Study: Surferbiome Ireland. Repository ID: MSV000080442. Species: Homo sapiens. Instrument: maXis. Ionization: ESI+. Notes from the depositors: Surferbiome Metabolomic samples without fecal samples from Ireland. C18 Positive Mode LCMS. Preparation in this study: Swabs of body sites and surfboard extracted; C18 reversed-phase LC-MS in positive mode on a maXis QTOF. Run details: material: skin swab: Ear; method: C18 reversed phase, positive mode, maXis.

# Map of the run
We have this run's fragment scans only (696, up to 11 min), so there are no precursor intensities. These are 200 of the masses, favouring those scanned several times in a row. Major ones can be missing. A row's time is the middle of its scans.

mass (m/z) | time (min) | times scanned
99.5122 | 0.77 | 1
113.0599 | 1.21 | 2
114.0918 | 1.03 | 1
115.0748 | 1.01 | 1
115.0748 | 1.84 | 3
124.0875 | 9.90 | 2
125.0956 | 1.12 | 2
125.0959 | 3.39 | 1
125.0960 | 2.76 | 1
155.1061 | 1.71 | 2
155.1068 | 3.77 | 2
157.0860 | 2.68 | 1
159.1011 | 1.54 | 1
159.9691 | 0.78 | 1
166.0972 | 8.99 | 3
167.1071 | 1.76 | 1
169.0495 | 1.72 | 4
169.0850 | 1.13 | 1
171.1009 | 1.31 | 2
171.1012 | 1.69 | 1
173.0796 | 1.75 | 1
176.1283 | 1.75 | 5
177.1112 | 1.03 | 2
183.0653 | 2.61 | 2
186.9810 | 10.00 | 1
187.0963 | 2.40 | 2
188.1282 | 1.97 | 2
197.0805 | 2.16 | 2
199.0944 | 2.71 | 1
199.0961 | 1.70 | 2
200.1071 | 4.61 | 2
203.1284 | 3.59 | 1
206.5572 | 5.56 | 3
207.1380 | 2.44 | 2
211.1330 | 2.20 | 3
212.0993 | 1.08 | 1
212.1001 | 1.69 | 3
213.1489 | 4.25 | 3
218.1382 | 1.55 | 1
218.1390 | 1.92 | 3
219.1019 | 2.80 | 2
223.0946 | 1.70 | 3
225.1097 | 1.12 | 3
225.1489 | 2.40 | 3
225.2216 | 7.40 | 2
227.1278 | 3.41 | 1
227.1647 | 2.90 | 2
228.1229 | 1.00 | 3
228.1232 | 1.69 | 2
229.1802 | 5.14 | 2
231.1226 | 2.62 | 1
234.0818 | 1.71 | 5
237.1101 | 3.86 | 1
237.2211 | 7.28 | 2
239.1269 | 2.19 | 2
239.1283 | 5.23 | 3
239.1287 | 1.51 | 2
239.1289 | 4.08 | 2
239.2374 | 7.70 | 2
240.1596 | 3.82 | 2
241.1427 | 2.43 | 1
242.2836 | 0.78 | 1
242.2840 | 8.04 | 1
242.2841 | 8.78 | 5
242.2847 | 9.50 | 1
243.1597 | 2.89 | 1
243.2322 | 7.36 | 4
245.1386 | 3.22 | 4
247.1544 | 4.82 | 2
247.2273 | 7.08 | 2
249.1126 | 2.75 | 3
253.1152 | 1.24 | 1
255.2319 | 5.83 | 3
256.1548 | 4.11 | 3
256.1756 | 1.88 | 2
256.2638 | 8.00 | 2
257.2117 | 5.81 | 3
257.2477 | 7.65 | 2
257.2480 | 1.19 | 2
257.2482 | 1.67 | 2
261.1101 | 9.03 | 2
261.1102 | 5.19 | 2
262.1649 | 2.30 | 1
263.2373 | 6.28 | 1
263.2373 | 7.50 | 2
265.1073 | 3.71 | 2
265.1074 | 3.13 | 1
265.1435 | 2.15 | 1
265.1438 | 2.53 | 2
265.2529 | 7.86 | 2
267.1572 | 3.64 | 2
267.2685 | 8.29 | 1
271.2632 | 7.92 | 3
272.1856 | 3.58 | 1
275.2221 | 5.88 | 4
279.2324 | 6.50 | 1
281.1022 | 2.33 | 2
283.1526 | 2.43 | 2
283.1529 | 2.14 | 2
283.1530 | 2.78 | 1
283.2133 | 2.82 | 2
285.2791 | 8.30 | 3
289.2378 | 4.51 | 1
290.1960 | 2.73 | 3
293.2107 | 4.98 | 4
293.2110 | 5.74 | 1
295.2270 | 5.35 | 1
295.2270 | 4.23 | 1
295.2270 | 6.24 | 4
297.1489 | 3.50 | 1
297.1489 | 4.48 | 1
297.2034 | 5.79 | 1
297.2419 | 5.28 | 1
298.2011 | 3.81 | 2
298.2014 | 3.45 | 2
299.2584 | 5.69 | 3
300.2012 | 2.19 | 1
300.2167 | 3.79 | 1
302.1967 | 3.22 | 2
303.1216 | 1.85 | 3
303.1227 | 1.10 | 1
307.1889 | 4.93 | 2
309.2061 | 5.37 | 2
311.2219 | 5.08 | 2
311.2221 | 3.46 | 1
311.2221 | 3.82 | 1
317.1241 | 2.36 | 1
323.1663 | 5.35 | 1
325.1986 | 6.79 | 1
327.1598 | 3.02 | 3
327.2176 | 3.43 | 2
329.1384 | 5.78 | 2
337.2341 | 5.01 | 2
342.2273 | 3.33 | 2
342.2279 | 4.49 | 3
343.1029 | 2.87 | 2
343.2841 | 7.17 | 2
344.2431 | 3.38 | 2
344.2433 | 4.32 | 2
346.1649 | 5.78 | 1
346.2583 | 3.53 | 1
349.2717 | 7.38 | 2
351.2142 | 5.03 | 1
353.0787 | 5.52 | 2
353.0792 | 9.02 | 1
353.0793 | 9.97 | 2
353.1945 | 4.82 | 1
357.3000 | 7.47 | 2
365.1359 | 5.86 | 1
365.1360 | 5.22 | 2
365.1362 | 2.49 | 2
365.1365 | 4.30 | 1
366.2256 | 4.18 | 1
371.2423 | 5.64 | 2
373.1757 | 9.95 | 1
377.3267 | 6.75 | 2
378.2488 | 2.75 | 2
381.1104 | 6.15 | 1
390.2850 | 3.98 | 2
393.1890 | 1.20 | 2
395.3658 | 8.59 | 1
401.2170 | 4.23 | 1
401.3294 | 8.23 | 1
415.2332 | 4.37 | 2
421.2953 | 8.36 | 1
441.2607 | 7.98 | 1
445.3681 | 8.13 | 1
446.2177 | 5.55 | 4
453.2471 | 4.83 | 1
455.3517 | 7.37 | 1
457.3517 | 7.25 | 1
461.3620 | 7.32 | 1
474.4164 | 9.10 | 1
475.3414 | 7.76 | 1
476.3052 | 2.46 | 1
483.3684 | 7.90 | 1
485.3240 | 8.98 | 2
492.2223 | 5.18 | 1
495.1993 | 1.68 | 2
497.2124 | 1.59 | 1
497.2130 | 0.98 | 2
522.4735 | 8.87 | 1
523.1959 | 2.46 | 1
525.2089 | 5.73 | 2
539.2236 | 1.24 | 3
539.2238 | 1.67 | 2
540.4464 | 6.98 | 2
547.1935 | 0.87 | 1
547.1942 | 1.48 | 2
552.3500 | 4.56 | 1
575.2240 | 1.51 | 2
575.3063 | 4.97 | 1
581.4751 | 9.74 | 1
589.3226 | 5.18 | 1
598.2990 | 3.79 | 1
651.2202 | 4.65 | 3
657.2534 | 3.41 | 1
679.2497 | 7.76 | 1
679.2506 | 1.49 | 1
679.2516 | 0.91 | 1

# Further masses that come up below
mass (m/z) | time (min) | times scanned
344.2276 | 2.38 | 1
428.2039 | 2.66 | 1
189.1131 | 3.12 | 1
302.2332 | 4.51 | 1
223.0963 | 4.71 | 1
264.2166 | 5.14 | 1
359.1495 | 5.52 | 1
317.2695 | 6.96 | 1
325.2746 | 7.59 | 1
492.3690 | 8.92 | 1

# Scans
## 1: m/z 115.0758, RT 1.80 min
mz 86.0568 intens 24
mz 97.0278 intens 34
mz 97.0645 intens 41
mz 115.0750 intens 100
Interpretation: C6H11O2+; most likely C6H10O2 as [M+H]+. No structure assigned.

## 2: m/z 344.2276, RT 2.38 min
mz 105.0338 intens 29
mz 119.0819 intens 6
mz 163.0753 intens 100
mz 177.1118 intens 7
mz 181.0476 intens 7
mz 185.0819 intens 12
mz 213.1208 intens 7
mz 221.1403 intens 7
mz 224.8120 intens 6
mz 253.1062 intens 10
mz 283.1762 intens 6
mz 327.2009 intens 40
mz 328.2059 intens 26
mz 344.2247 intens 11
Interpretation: Likely heptaethylene glycol, OCCOCCOCCOCCOCCOCCOCCO (C14H30O8, [M+NH4]+). A better scan would help confirm this.
Peak assignments: 105.0338 = C7H5O+ | 163.0753 = C10H11O2+ | 177.1118 = C8H17O4+ | 185.0819 = C9H13O4+ | 283.1762 = C12H27O7+ (C2H7NO lost) | 327.2009 = C14H31O8+ (NH3 lost) | 344.2247 = C14H34NO8+ (precursor)
Ranked candidates for C14H30O8 [M+NH4]+: 0.82 heptaethylene glycol, OCCOCCOCCOCCOCCOCCOCCO | 0.18 other

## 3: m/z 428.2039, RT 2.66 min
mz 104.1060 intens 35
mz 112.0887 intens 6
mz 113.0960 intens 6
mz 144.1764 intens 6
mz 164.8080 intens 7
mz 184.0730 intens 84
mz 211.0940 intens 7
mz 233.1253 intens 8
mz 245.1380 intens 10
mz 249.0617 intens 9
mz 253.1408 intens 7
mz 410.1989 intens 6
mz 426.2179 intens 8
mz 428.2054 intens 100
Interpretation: A weak lead: LPC 9:1;O2, C17H34NO9P, [M+H]+. A better scan would help confirm this.
Peak assignments: 104.1060 = C5H14NO+ | 113.0960 = C7H13O+ | 184.0730 = C5H15NO4P+ | 245.1380 = C12H21O5+ | 428.2054 = C17H35NO9P+ (precursor)

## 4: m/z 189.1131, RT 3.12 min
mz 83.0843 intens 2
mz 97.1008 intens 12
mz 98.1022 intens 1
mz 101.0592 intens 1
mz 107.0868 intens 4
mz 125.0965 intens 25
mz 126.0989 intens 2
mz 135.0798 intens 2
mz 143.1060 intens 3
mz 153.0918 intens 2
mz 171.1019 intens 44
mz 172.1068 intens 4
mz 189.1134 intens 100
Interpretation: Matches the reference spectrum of Azelaic acid. Formula C9H16O4, ion [M+H]+, structure O=C(O)CCCCCCCC(=O)O. Shorthand FA 9:1;O2. Class: Lipids and lipid-like molecules > Fatty Acyls.
Peak assignments: 97.1008 = C7H13+ (C2H4O4 lost) | 125.0965 = C8H13O+ (CH2O2 + H2O lost) | 135.0798 = C9H11O+ (3 H2O lost) | 143.1060 = C8H15O2+ (CH2O2 lost) | 153.0918 = C9H13O2+ (2 H2O lost) | 171.1019 = C9H15O3+ (H2O lost) | 189.1134 = C9H17O4+ (precursor)

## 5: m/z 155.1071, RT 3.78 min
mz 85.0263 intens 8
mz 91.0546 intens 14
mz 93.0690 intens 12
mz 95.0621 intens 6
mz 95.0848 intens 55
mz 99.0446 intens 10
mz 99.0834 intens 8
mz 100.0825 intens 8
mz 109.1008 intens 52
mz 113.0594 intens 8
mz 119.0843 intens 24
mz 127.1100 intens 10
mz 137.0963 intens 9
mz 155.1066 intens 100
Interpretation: C9H15O2+; most likely C9H14O2 as [M+H]+. No structure assigned. Class: Lactones.
Peak assignments: 91.0546 = C7H7+ | 93.0690 = C7H9+ (C2H6O2 lost) | 95.0848 = C7H11+ (C2H4O2 lost) | 99.0446 = C5H7O2+ (C4H8 lost) | 109.1008 = C8H13+ (CH2O2 lost) | 113.0594 = C6H9O2+ (C3H6 lost) | 137.0963 = C9H13O+ (H2O lost) | 155.1066 = C9H15O2+ (precursor)
Ranked candidates for C9H14O2 [M+H]+: 0.33 Octahydrocoumarin, trans-(-)-, O=C1CCC2CCCCC2O1 | 0.18 5-pent-1-enyloxolan-2-one, CCCC=CC1CCC(=O)O1 | 0.05 5-(3-methylbut-1-enyl)oxolan-2-one, CC(C)C=CC1CCC(=O)O1 | 0.03 5-(2,2-dimethylcyclopropyl)oxolan-2-one, CC1(C)CC1C1CCC(=O)O1 | 0.41 other

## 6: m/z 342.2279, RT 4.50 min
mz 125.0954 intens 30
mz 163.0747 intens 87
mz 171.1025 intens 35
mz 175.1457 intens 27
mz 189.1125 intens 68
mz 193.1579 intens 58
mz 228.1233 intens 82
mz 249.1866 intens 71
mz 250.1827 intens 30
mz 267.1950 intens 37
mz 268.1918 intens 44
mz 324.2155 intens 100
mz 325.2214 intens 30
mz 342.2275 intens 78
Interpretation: C18H32NO5+; most likely C18H31NO5 as [M+H]+. No structure assigned.
Peak assignments: 125.0954 = C8H13O+ | 163.0747 = C10H11O2+ | 171.1025 = C9H15O3+ | 189.1125 = C9H17O4+ | 193.1579 = C13H21O+ | 228.1233 = C11H18NO4+ | 267.1950 = C16H27O3+ (C2H5NO2 lost) | 268.1918 = C15H26NO3+ (C3H6O2 lost) | 324.2155 = C18H30NO4+ (H2O lost) | 342.2275 = C18H32NO5+ (precursor)

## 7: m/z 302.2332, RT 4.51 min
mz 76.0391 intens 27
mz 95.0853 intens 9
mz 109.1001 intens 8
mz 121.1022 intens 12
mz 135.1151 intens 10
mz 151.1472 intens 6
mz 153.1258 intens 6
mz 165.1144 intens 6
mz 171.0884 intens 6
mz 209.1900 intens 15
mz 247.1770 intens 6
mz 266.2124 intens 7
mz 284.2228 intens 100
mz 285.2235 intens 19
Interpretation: [M+H]+ of C16H31NO4; probably 3-hydroxytetradecanoyl glycine, CCCCCCCCCCCC(O)CC(=O)NCC(=O)O or a near isomer.
Peak assignments: 76.0391 = C2H6NO2+ | 95.0853 = C7H11+ | 121.1022 = C9H13+ | 151.1472 = C11H19+ | 209.1900 = C14H25O+ (C2H7NO3 lost) | 266.2124 = C16H28NO2+ (2 H2O lost) | 284.2228 = C16H30NO3+ (H2O lost)
Ranked candidates for C16H31NO4 [M+H]+: 0.50 3-hydroxytetradecanoyl glycine, CCCCCCCCCCCC(O)CC(=O)NCC(=O)O | 0.50 other

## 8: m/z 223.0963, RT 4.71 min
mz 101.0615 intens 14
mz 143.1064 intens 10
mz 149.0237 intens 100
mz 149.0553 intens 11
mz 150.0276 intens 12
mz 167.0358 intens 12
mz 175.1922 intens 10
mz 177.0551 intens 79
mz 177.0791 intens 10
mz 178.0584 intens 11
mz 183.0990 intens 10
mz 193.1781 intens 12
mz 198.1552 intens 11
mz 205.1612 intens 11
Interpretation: Tentatively Diethyl phthalate, CCOC(=O)c1ccccc1C(=O)OCC (C12H14O4, [M+H]+).
Peak assignments: 149.0237 = C8H5O3+ (C4H10O lost) | 177.0551 = C10H9O3+ (C2H6O lost)
Ranked candidates for C12H14O4 [M+H]+: 0.56 Diethyl phthalate, CCOC(=O)c1ccccc1C(=O)OCC | 0.03 Monobutyl phthalate, CCCCOC(=O)c1ccccc1C(=O)O | 0.41 other

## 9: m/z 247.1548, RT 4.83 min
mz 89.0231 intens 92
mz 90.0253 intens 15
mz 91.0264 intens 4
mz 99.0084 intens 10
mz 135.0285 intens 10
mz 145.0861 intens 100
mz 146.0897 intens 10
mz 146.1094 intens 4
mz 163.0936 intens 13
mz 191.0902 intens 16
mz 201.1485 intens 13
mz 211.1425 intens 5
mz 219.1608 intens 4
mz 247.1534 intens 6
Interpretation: C12H23O5+; most likely C12H22O5 as [M+H]+. No structure assigned.
Peak assignments: 89.0231 = C3H5O3+ | 99.0084 = C4H3O3+ | 135.0285 = C4H7O5+ | 145.0861 = C7H13O3+ | 191.0902 = C8H15O5+ (C4H8 lost) | 201.1485 = C11H21O3+ (CH2O2 lost) | 247.1534 = C12H23O5+ (precursor)
Ranked candidates for C12H22O5 [M+H]+: 0.19 dibutyl (s)-malate, CCCCOC(=O)CC(O)C(=O)OCCCC | 0.06 butyl 2-(2-butoxy-2-oxoethoxy)acetate, CCCCOC(=O)COCC(=O)OCCCC | 0.75 other

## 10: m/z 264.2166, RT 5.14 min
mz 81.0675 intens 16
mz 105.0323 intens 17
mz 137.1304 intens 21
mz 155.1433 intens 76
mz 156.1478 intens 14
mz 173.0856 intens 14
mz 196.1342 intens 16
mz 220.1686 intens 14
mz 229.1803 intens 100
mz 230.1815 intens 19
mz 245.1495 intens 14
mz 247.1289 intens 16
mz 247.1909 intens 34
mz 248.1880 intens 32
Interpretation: A weak lead: MG 10:0, C13H26O4, [M+NH4]+.

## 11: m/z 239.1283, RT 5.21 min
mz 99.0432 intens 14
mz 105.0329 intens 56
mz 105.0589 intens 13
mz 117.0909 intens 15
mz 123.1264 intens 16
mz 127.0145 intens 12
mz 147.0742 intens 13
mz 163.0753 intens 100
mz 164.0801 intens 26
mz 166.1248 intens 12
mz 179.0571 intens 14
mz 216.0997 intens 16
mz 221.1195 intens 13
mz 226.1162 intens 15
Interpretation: C13H19O4+; most likely C13H18O4 as [M+H]+. No structure assigned.

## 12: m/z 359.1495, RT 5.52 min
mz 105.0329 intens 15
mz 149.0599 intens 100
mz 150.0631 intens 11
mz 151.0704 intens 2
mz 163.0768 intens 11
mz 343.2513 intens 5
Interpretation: Likely Triethylene glycol dibenzoate, O=C(OCCOCCOCCOC(=O)c1ccccc1)c1ccccc1 (C20H22O6, [M+H]+). A better scan would help confirm this.
Peak assignments: 105.0329 = C7H5O+ benzoyl | 149.0599 = C9H9O2+
Ranked candidates for C20H22O6 [M+H]+: 0.74 Triethylene glycol dibenzoate, O=C(OCCOCCOCCOC(=O)c1ccccc1)c1ccccc1 | 0.26 other

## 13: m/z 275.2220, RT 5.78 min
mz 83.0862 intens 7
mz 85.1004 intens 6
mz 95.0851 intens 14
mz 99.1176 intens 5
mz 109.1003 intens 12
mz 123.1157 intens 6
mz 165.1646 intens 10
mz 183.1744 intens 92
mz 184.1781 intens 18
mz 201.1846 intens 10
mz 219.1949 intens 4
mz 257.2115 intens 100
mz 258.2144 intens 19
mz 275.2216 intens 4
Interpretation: Lipid MG 12:0 (C15H30O4, [M+H]+); chains and positions are not fixed.
Peak assignments: 83.0862 = C6H11+ | 85.1004 = C6H13+ | 95.0851 = C7H11+ | 99.1176 = C7H15+ | 109.1003 = C8H13+ | 165.1646 = C12H21+ | 183.1744 = C12H23O+ (C3H8O3 lost) | 201.1846 = C12H25O2+ (C3H6O2 lost) | 257.2115 = C15H29O3+ (H2O lost) | 275.2216 = C15H31O4+ (precursor)

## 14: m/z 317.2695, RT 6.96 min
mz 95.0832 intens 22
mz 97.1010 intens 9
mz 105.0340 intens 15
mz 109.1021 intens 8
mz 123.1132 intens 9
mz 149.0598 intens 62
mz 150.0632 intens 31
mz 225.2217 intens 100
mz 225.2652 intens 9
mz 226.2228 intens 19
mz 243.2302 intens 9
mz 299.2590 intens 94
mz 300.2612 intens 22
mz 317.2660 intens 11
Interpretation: A weak lead: MG 15:0, C18H36O4, [M+H]+.
Peak assignments: 97.1010 = C7H13+ | 109.1021 = C8H13+ | 225.2217 = C15H29O+ (C3H8O3 lost) | 299.2590 = C18H35O3+ (H2O lost) | 317.2660 = C18H37O4+ (precursor)

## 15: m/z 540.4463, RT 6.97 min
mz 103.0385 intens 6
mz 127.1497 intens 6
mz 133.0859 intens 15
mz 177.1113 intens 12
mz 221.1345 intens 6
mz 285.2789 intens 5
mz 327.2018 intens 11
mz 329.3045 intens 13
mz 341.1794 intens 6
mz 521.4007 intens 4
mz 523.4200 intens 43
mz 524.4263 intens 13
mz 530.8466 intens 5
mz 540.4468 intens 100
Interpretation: [M+NH4]+ of C28H58O8; a weak lead is CCCCCCCCCCCCCCOCCOCCOCCOCCOCCOCCOCCO or something close to it. A better scan would help confirm this.
Peak assignments: 103.0385 = C4H7O3+ | 285.2789 = C18H37O2+ | 327.2018 = C14H31O8+ | 523.4200 = C28H59O8+ (NH3 lost) | 540.4468 = C28H62NO8+ (precursor)

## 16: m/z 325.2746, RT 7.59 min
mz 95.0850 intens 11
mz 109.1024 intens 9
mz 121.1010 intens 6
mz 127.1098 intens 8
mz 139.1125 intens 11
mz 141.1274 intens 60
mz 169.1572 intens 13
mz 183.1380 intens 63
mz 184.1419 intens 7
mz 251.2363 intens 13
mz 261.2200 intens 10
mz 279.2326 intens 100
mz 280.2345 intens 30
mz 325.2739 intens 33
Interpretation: A weak lead: FA 18:2;O ethyl ester, C20H36O3, [M+H]+.
Peak assignments: 95.0850 = C7H11+ | 121.1010 = C9H13+ | 139.1125 = C9H15O+ | 141.1274 = C9H17O+ | 183.1380 = C11H19O2+ | 251.2363 = C17H31O+ (C3H6O2 lost) | 261.2200 = C18H29O+ | 279.2326 = C18H31O2+ (C2H6O lost) | 325.2739 = C20H37O3+ (precursor)

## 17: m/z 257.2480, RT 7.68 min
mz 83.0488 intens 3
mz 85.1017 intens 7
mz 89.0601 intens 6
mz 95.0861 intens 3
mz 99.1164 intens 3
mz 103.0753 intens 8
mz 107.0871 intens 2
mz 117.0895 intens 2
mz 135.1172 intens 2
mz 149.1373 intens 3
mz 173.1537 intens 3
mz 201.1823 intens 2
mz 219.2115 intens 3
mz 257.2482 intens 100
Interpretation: [M+H]+ of C16H32O2; probably Palmitic acid, CCCCCCCCCCCCCCCC(=O)O or a near isomer.

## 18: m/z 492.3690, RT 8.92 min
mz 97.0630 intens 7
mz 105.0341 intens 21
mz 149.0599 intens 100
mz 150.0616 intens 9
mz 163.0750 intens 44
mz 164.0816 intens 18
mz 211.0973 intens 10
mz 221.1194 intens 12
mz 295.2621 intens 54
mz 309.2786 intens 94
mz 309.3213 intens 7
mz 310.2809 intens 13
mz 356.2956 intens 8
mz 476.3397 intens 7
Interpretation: [M+NH4]+ of C29H46O5; a weak lead is 2-[2-[(Z)-octadec-9-enoyl]oxyethoxy]ethyl benzoate, CCCCCCCCC=CCCCCCCCC(=O)OCCOCCOC(=O)c1ccccc1 or something close to it.
Peak assignments: 105.0341 = C7H5O+ | 149.0599 = C9H9O2+ | 163.0750 = C10H11O2+ | 211.0973 = C11H15O4+ | 221.1194 = C16H15N+• | 295.2621 = C19H35O2+ | 309.2786 = C20H37O2+ | 356.2956 = C24H38NO+ | 476.3397 = C28H46NO5+ (CH4 lost)

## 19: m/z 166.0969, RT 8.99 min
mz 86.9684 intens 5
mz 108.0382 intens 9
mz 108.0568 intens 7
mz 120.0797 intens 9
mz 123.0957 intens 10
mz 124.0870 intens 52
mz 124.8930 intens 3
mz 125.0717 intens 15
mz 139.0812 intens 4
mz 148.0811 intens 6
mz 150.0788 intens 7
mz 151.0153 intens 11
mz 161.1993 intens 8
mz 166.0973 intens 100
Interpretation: C8H12N3O+; most likely C8H11N3O as [M+H]+. No structure assigned. A better scan would help confirm this.
Peak assignments: 108.0568 = C7H8O+• | 124.0870 = C6H10N3+ (C2H2O lost) | 125.0717 = C6H9N2O+ (C2H3N lost) | 150.0788 = C8H10N2O+• | 166.0973 = C8H12N3O+ (precursor)
Ranked candidates for C8H11N3O [M+H]+: 0.06 CC(=O)Nc1cnc(C)nc1C (in silico) | 0.05 N-(2,5-dimethylpyrimidin-4-yl)acetamide, CC(=O)Nc1nc(C)ncc1C (in silico) | 0.05 N-(4,6-dimethylpyrimidin-2-yl)acetamide, CC(=O)Nc1nc(C)cc(C)n1 | 0.05 1-(4,6-dimethyl-1,3,5-triazin-2-yl)propan-2-one, CC(=O)Cc1nc(C)nc(C)n1 | 0.79 other

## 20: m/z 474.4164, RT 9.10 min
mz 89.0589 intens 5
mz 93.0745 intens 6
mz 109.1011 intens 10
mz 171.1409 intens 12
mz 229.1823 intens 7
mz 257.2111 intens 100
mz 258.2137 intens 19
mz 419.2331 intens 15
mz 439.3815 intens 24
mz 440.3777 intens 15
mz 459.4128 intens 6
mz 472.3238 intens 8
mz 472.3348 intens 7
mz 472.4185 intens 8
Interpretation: Fragments are those of a diacylglycerol. Mass fits DG 12:0_12:0, C27H52O5, as [M+NH4]+.
Peak assignments: 109.1011 = C8H13+ | 257.2111 = C15H29O3+

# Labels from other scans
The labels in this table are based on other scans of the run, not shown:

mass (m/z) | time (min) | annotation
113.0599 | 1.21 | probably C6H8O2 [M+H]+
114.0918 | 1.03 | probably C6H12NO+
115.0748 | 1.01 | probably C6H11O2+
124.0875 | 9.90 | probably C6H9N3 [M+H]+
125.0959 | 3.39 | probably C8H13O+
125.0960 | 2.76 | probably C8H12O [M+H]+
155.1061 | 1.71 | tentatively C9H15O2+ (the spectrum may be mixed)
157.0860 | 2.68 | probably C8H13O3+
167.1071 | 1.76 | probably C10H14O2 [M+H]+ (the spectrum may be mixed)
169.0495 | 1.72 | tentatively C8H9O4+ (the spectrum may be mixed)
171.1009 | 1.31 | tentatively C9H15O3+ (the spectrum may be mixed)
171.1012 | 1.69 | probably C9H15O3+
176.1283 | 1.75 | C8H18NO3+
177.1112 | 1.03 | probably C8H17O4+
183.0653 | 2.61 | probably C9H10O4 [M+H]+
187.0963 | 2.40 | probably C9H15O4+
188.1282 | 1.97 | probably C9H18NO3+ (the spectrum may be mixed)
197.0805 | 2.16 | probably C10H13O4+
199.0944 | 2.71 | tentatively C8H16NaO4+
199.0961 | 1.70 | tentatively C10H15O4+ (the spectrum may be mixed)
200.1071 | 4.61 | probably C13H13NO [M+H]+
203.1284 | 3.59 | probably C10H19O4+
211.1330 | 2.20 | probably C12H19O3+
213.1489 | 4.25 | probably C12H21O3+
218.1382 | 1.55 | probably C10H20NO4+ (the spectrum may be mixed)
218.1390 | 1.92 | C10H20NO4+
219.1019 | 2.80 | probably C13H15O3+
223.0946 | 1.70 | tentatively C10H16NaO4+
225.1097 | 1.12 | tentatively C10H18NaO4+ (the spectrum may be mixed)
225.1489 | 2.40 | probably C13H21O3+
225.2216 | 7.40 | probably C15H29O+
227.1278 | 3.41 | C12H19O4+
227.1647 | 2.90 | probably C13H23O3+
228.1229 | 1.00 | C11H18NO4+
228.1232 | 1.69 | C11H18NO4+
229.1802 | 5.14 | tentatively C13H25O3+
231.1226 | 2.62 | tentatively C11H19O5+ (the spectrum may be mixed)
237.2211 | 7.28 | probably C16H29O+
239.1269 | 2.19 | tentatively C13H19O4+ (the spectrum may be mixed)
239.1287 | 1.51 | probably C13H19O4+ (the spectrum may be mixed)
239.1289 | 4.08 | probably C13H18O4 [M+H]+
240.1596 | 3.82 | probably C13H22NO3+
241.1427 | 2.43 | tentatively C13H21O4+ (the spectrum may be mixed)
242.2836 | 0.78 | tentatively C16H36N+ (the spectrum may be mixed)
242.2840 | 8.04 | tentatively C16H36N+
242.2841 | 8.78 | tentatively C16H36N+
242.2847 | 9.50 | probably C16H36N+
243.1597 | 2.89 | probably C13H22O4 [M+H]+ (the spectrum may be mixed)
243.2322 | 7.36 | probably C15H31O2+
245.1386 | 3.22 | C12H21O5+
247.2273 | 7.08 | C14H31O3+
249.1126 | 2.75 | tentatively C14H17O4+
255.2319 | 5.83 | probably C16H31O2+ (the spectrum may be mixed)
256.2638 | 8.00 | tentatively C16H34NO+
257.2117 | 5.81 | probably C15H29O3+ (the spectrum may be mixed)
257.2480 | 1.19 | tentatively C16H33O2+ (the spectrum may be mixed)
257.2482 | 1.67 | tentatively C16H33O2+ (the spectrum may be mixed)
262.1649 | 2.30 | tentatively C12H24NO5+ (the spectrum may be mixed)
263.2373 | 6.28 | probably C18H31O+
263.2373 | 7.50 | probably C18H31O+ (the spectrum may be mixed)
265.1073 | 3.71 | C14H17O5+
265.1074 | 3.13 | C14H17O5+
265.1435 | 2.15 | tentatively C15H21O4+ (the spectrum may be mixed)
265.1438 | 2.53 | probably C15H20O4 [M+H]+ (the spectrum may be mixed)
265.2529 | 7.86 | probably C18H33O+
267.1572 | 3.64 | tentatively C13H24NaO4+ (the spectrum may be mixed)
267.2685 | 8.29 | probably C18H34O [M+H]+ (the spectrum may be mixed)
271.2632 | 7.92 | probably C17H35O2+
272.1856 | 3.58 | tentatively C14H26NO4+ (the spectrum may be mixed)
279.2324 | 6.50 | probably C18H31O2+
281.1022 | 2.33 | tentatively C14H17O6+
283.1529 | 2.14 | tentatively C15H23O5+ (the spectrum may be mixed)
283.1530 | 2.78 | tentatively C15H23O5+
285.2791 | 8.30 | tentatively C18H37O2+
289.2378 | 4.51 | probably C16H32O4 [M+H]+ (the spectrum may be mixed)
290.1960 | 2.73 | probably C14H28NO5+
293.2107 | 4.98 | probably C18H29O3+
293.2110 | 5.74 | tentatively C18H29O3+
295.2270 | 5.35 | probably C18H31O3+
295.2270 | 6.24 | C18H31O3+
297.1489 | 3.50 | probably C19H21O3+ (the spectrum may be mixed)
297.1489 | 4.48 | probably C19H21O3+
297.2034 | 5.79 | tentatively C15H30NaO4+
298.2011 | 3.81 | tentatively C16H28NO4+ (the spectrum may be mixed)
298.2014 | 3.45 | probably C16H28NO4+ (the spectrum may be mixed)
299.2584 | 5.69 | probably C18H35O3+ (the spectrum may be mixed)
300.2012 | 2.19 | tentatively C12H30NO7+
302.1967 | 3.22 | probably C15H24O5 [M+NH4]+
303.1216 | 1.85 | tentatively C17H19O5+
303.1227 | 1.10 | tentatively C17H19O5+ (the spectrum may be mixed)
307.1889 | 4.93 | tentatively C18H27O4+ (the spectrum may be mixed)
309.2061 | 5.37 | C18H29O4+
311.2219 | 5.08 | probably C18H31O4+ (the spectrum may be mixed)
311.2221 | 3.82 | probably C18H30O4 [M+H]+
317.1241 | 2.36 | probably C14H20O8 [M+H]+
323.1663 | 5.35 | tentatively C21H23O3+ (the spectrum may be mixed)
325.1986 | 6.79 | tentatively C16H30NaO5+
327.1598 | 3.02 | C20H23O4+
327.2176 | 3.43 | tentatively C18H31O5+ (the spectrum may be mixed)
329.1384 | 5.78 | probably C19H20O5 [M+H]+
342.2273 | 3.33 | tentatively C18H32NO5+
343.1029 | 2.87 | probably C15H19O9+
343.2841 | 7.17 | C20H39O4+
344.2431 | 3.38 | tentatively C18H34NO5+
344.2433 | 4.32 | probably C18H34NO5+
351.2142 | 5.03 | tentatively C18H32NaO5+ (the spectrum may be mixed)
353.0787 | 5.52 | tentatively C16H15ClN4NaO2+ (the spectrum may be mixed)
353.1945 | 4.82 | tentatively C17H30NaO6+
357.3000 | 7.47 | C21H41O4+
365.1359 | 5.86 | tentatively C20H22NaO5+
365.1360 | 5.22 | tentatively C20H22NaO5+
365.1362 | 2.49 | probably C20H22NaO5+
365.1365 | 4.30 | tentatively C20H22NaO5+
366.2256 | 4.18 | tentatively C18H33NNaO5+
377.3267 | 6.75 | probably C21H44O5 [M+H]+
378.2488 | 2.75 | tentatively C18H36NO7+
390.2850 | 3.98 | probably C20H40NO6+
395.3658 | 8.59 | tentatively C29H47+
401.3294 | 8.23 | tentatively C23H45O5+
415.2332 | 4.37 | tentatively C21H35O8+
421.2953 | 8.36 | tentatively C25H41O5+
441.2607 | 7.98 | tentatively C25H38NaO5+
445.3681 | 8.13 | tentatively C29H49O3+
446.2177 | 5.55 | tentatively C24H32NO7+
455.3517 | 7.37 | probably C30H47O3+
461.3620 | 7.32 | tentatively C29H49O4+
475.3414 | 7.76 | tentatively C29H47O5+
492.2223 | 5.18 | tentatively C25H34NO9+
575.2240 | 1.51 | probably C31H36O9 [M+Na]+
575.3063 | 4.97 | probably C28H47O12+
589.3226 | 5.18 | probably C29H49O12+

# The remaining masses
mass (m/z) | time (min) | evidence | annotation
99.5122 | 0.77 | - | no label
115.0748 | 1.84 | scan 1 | probably C6H10O2 [M+H]+
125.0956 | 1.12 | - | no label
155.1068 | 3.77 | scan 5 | probably C9H14O2 [M+H]+
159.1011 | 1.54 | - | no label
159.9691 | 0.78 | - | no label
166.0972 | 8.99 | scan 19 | probably C8H11N3O [M+H]+
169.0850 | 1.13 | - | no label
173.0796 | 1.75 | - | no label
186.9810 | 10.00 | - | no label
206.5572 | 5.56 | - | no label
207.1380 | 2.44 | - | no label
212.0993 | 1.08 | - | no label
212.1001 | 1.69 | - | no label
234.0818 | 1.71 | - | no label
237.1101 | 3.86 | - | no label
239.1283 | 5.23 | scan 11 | probably C13H18O4 [M+H]+
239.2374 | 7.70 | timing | probably [M+H-H2O]+ of the molecule that gives 257.2477 (likely Palmitic acid or an isomer)
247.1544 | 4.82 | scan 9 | probably C12H22O5 [M+H]+
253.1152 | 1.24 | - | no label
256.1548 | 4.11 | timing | probably [M+NH4]+ of the molecule that gives 239.1289 (C13H18O4)
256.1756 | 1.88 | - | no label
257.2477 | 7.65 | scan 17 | likely Palmitic acid or an isomer, C16H32O2 [M+H]+
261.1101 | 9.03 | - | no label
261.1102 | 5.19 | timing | probably [M+Na]+ of the molecule that gives 239.1283 (C13H18O4)
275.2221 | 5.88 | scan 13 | MG 12:0, C15H30O4 [M+H]+
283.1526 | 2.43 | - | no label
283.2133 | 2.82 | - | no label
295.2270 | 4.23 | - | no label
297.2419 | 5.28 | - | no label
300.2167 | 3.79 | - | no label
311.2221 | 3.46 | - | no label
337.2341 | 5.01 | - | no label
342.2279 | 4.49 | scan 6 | probably C18H31NO5 [M+H]+
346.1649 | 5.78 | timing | probably [M+NH4]+ of the molecule that gives 329.1384 (C19H20O5)
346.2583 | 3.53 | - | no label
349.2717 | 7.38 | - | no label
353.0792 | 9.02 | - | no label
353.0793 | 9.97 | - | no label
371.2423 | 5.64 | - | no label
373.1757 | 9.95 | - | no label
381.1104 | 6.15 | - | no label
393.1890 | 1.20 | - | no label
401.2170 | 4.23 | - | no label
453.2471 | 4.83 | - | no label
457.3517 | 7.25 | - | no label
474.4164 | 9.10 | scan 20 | DG 12:0_12:0, C27H52O5 [M+NH4]+
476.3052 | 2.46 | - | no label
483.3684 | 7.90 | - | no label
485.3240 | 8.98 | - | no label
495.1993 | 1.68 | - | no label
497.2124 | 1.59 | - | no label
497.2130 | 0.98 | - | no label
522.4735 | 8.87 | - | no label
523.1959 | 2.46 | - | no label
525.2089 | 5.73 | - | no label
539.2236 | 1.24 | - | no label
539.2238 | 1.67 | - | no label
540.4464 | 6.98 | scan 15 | tentatively CCCCCCCCCCCCCCOCCOCCOCCOCCOCCOCCOCCO or an isomer, C28H58O8 [M+NH4]+, usually a lab contaminant
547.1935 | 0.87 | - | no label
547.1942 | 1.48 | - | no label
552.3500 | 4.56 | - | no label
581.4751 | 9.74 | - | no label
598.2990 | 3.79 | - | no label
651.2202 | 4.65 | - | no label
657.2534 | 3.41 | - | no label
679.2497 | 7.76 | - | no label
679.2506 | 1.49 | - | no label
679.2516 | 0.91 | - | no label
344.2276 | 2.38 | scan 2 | likely heptaethylene glycol, C14H30O8 [M+NH4]+, usually a lab contaminant
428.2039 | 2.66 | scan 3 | tentatively LPC 9:1;O2, C17H34NO9P [M+H]+
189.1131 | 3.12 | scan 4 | putatively Azelaic acid, C9H16O4 [M+H]+
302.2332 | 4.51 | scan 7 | likely 3-hydroxytetradecanoyl glycine or an isomer, C16H31NO4 [M+H]+
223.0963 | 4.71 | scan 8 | tentatively Diethyl phthalate, C12H14O4 [M+H]+, usually a lab contaminant
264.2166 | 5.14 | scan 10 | tentatively MG 10:0, C13H26O4 [M+NH4]+
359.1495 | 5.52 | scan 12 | likely Triethylene glycol dibenzoate, C20H22O6 [M+H]+, usually a lab contaminant
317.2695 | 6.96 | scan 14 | tentatively MG 15:0, C18H36O4 [M+H]+
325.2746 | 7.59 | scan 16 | tentatively FA 18:2;O ethyl ester, C20H36O3 [M+H]+
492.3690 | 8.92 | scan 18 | tentatively 2-[2-[(Z)-octadec-9-enoyl]oxyethoxy]ethyl benzoate or an isomer, C29H46O5 [M+NH4]+, usually a lab contaminant

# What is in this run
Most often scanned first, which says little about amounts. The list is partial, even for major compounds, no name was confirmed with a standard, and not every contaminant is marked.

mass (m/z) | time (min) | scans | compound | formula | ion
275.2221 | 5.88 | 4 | MG 12:0 | C15H30O4 | [M+H]+
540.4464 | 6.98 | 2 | tentatively CCCCCCCCCCCCCCOCCOCCOCCOCCOCCOCCOCCO or an isomer, usually a lab contaminant | C28H58O8 | [M+NH4]+
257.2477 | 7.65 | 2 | likely Palmitic acid or an isomer | C16H32O2 | [M+H]+
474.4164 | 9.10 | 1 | DG 12:0_12:0 | C27H52O5 | [M+NH4]+
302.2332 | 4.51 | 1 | likely 3-hydroxytetradecanoyl glycine or an isomer | C16H31NO4 | [M+H]+
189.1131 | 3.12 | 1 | putatively Azelaic acid | C9H16O4 | [M+H]+
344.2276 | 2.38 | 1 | likely heptaethylene glycol, usually a lab contaminant | C14H30O8 | [M+NH4]+
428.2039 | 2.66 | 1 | tentatively LPC 9:1;O2 | C17H34NO9P | [M+H]+
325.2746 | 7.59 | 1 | tentatively FA 18:2;O ethyl ester | C20H36O3 | [M+H]+
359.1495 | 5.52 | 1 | likely Triethylene glycol dibenzoate, usually a lab contaminant | C20H22O6 | [M+H]+
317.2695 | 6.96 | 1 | tentatively MG 15:0 | C18H36O4 | [M+H]+
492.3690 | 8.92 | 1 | tentatively 2-[2-[(Z)-octadec-9-enoyl]oxyethoxy]ethyl benzoate or an isomer, usually a lab contaminant | C29H46O5 | [M+NH4]+
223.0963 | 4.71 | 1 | tentatively Diethyl phthalate, usually a lab contaminant | C12H14O4 | [M+H]+
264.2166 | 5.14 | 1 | tentatively MG 10:0 | C13H26O4 | [M+NH4]+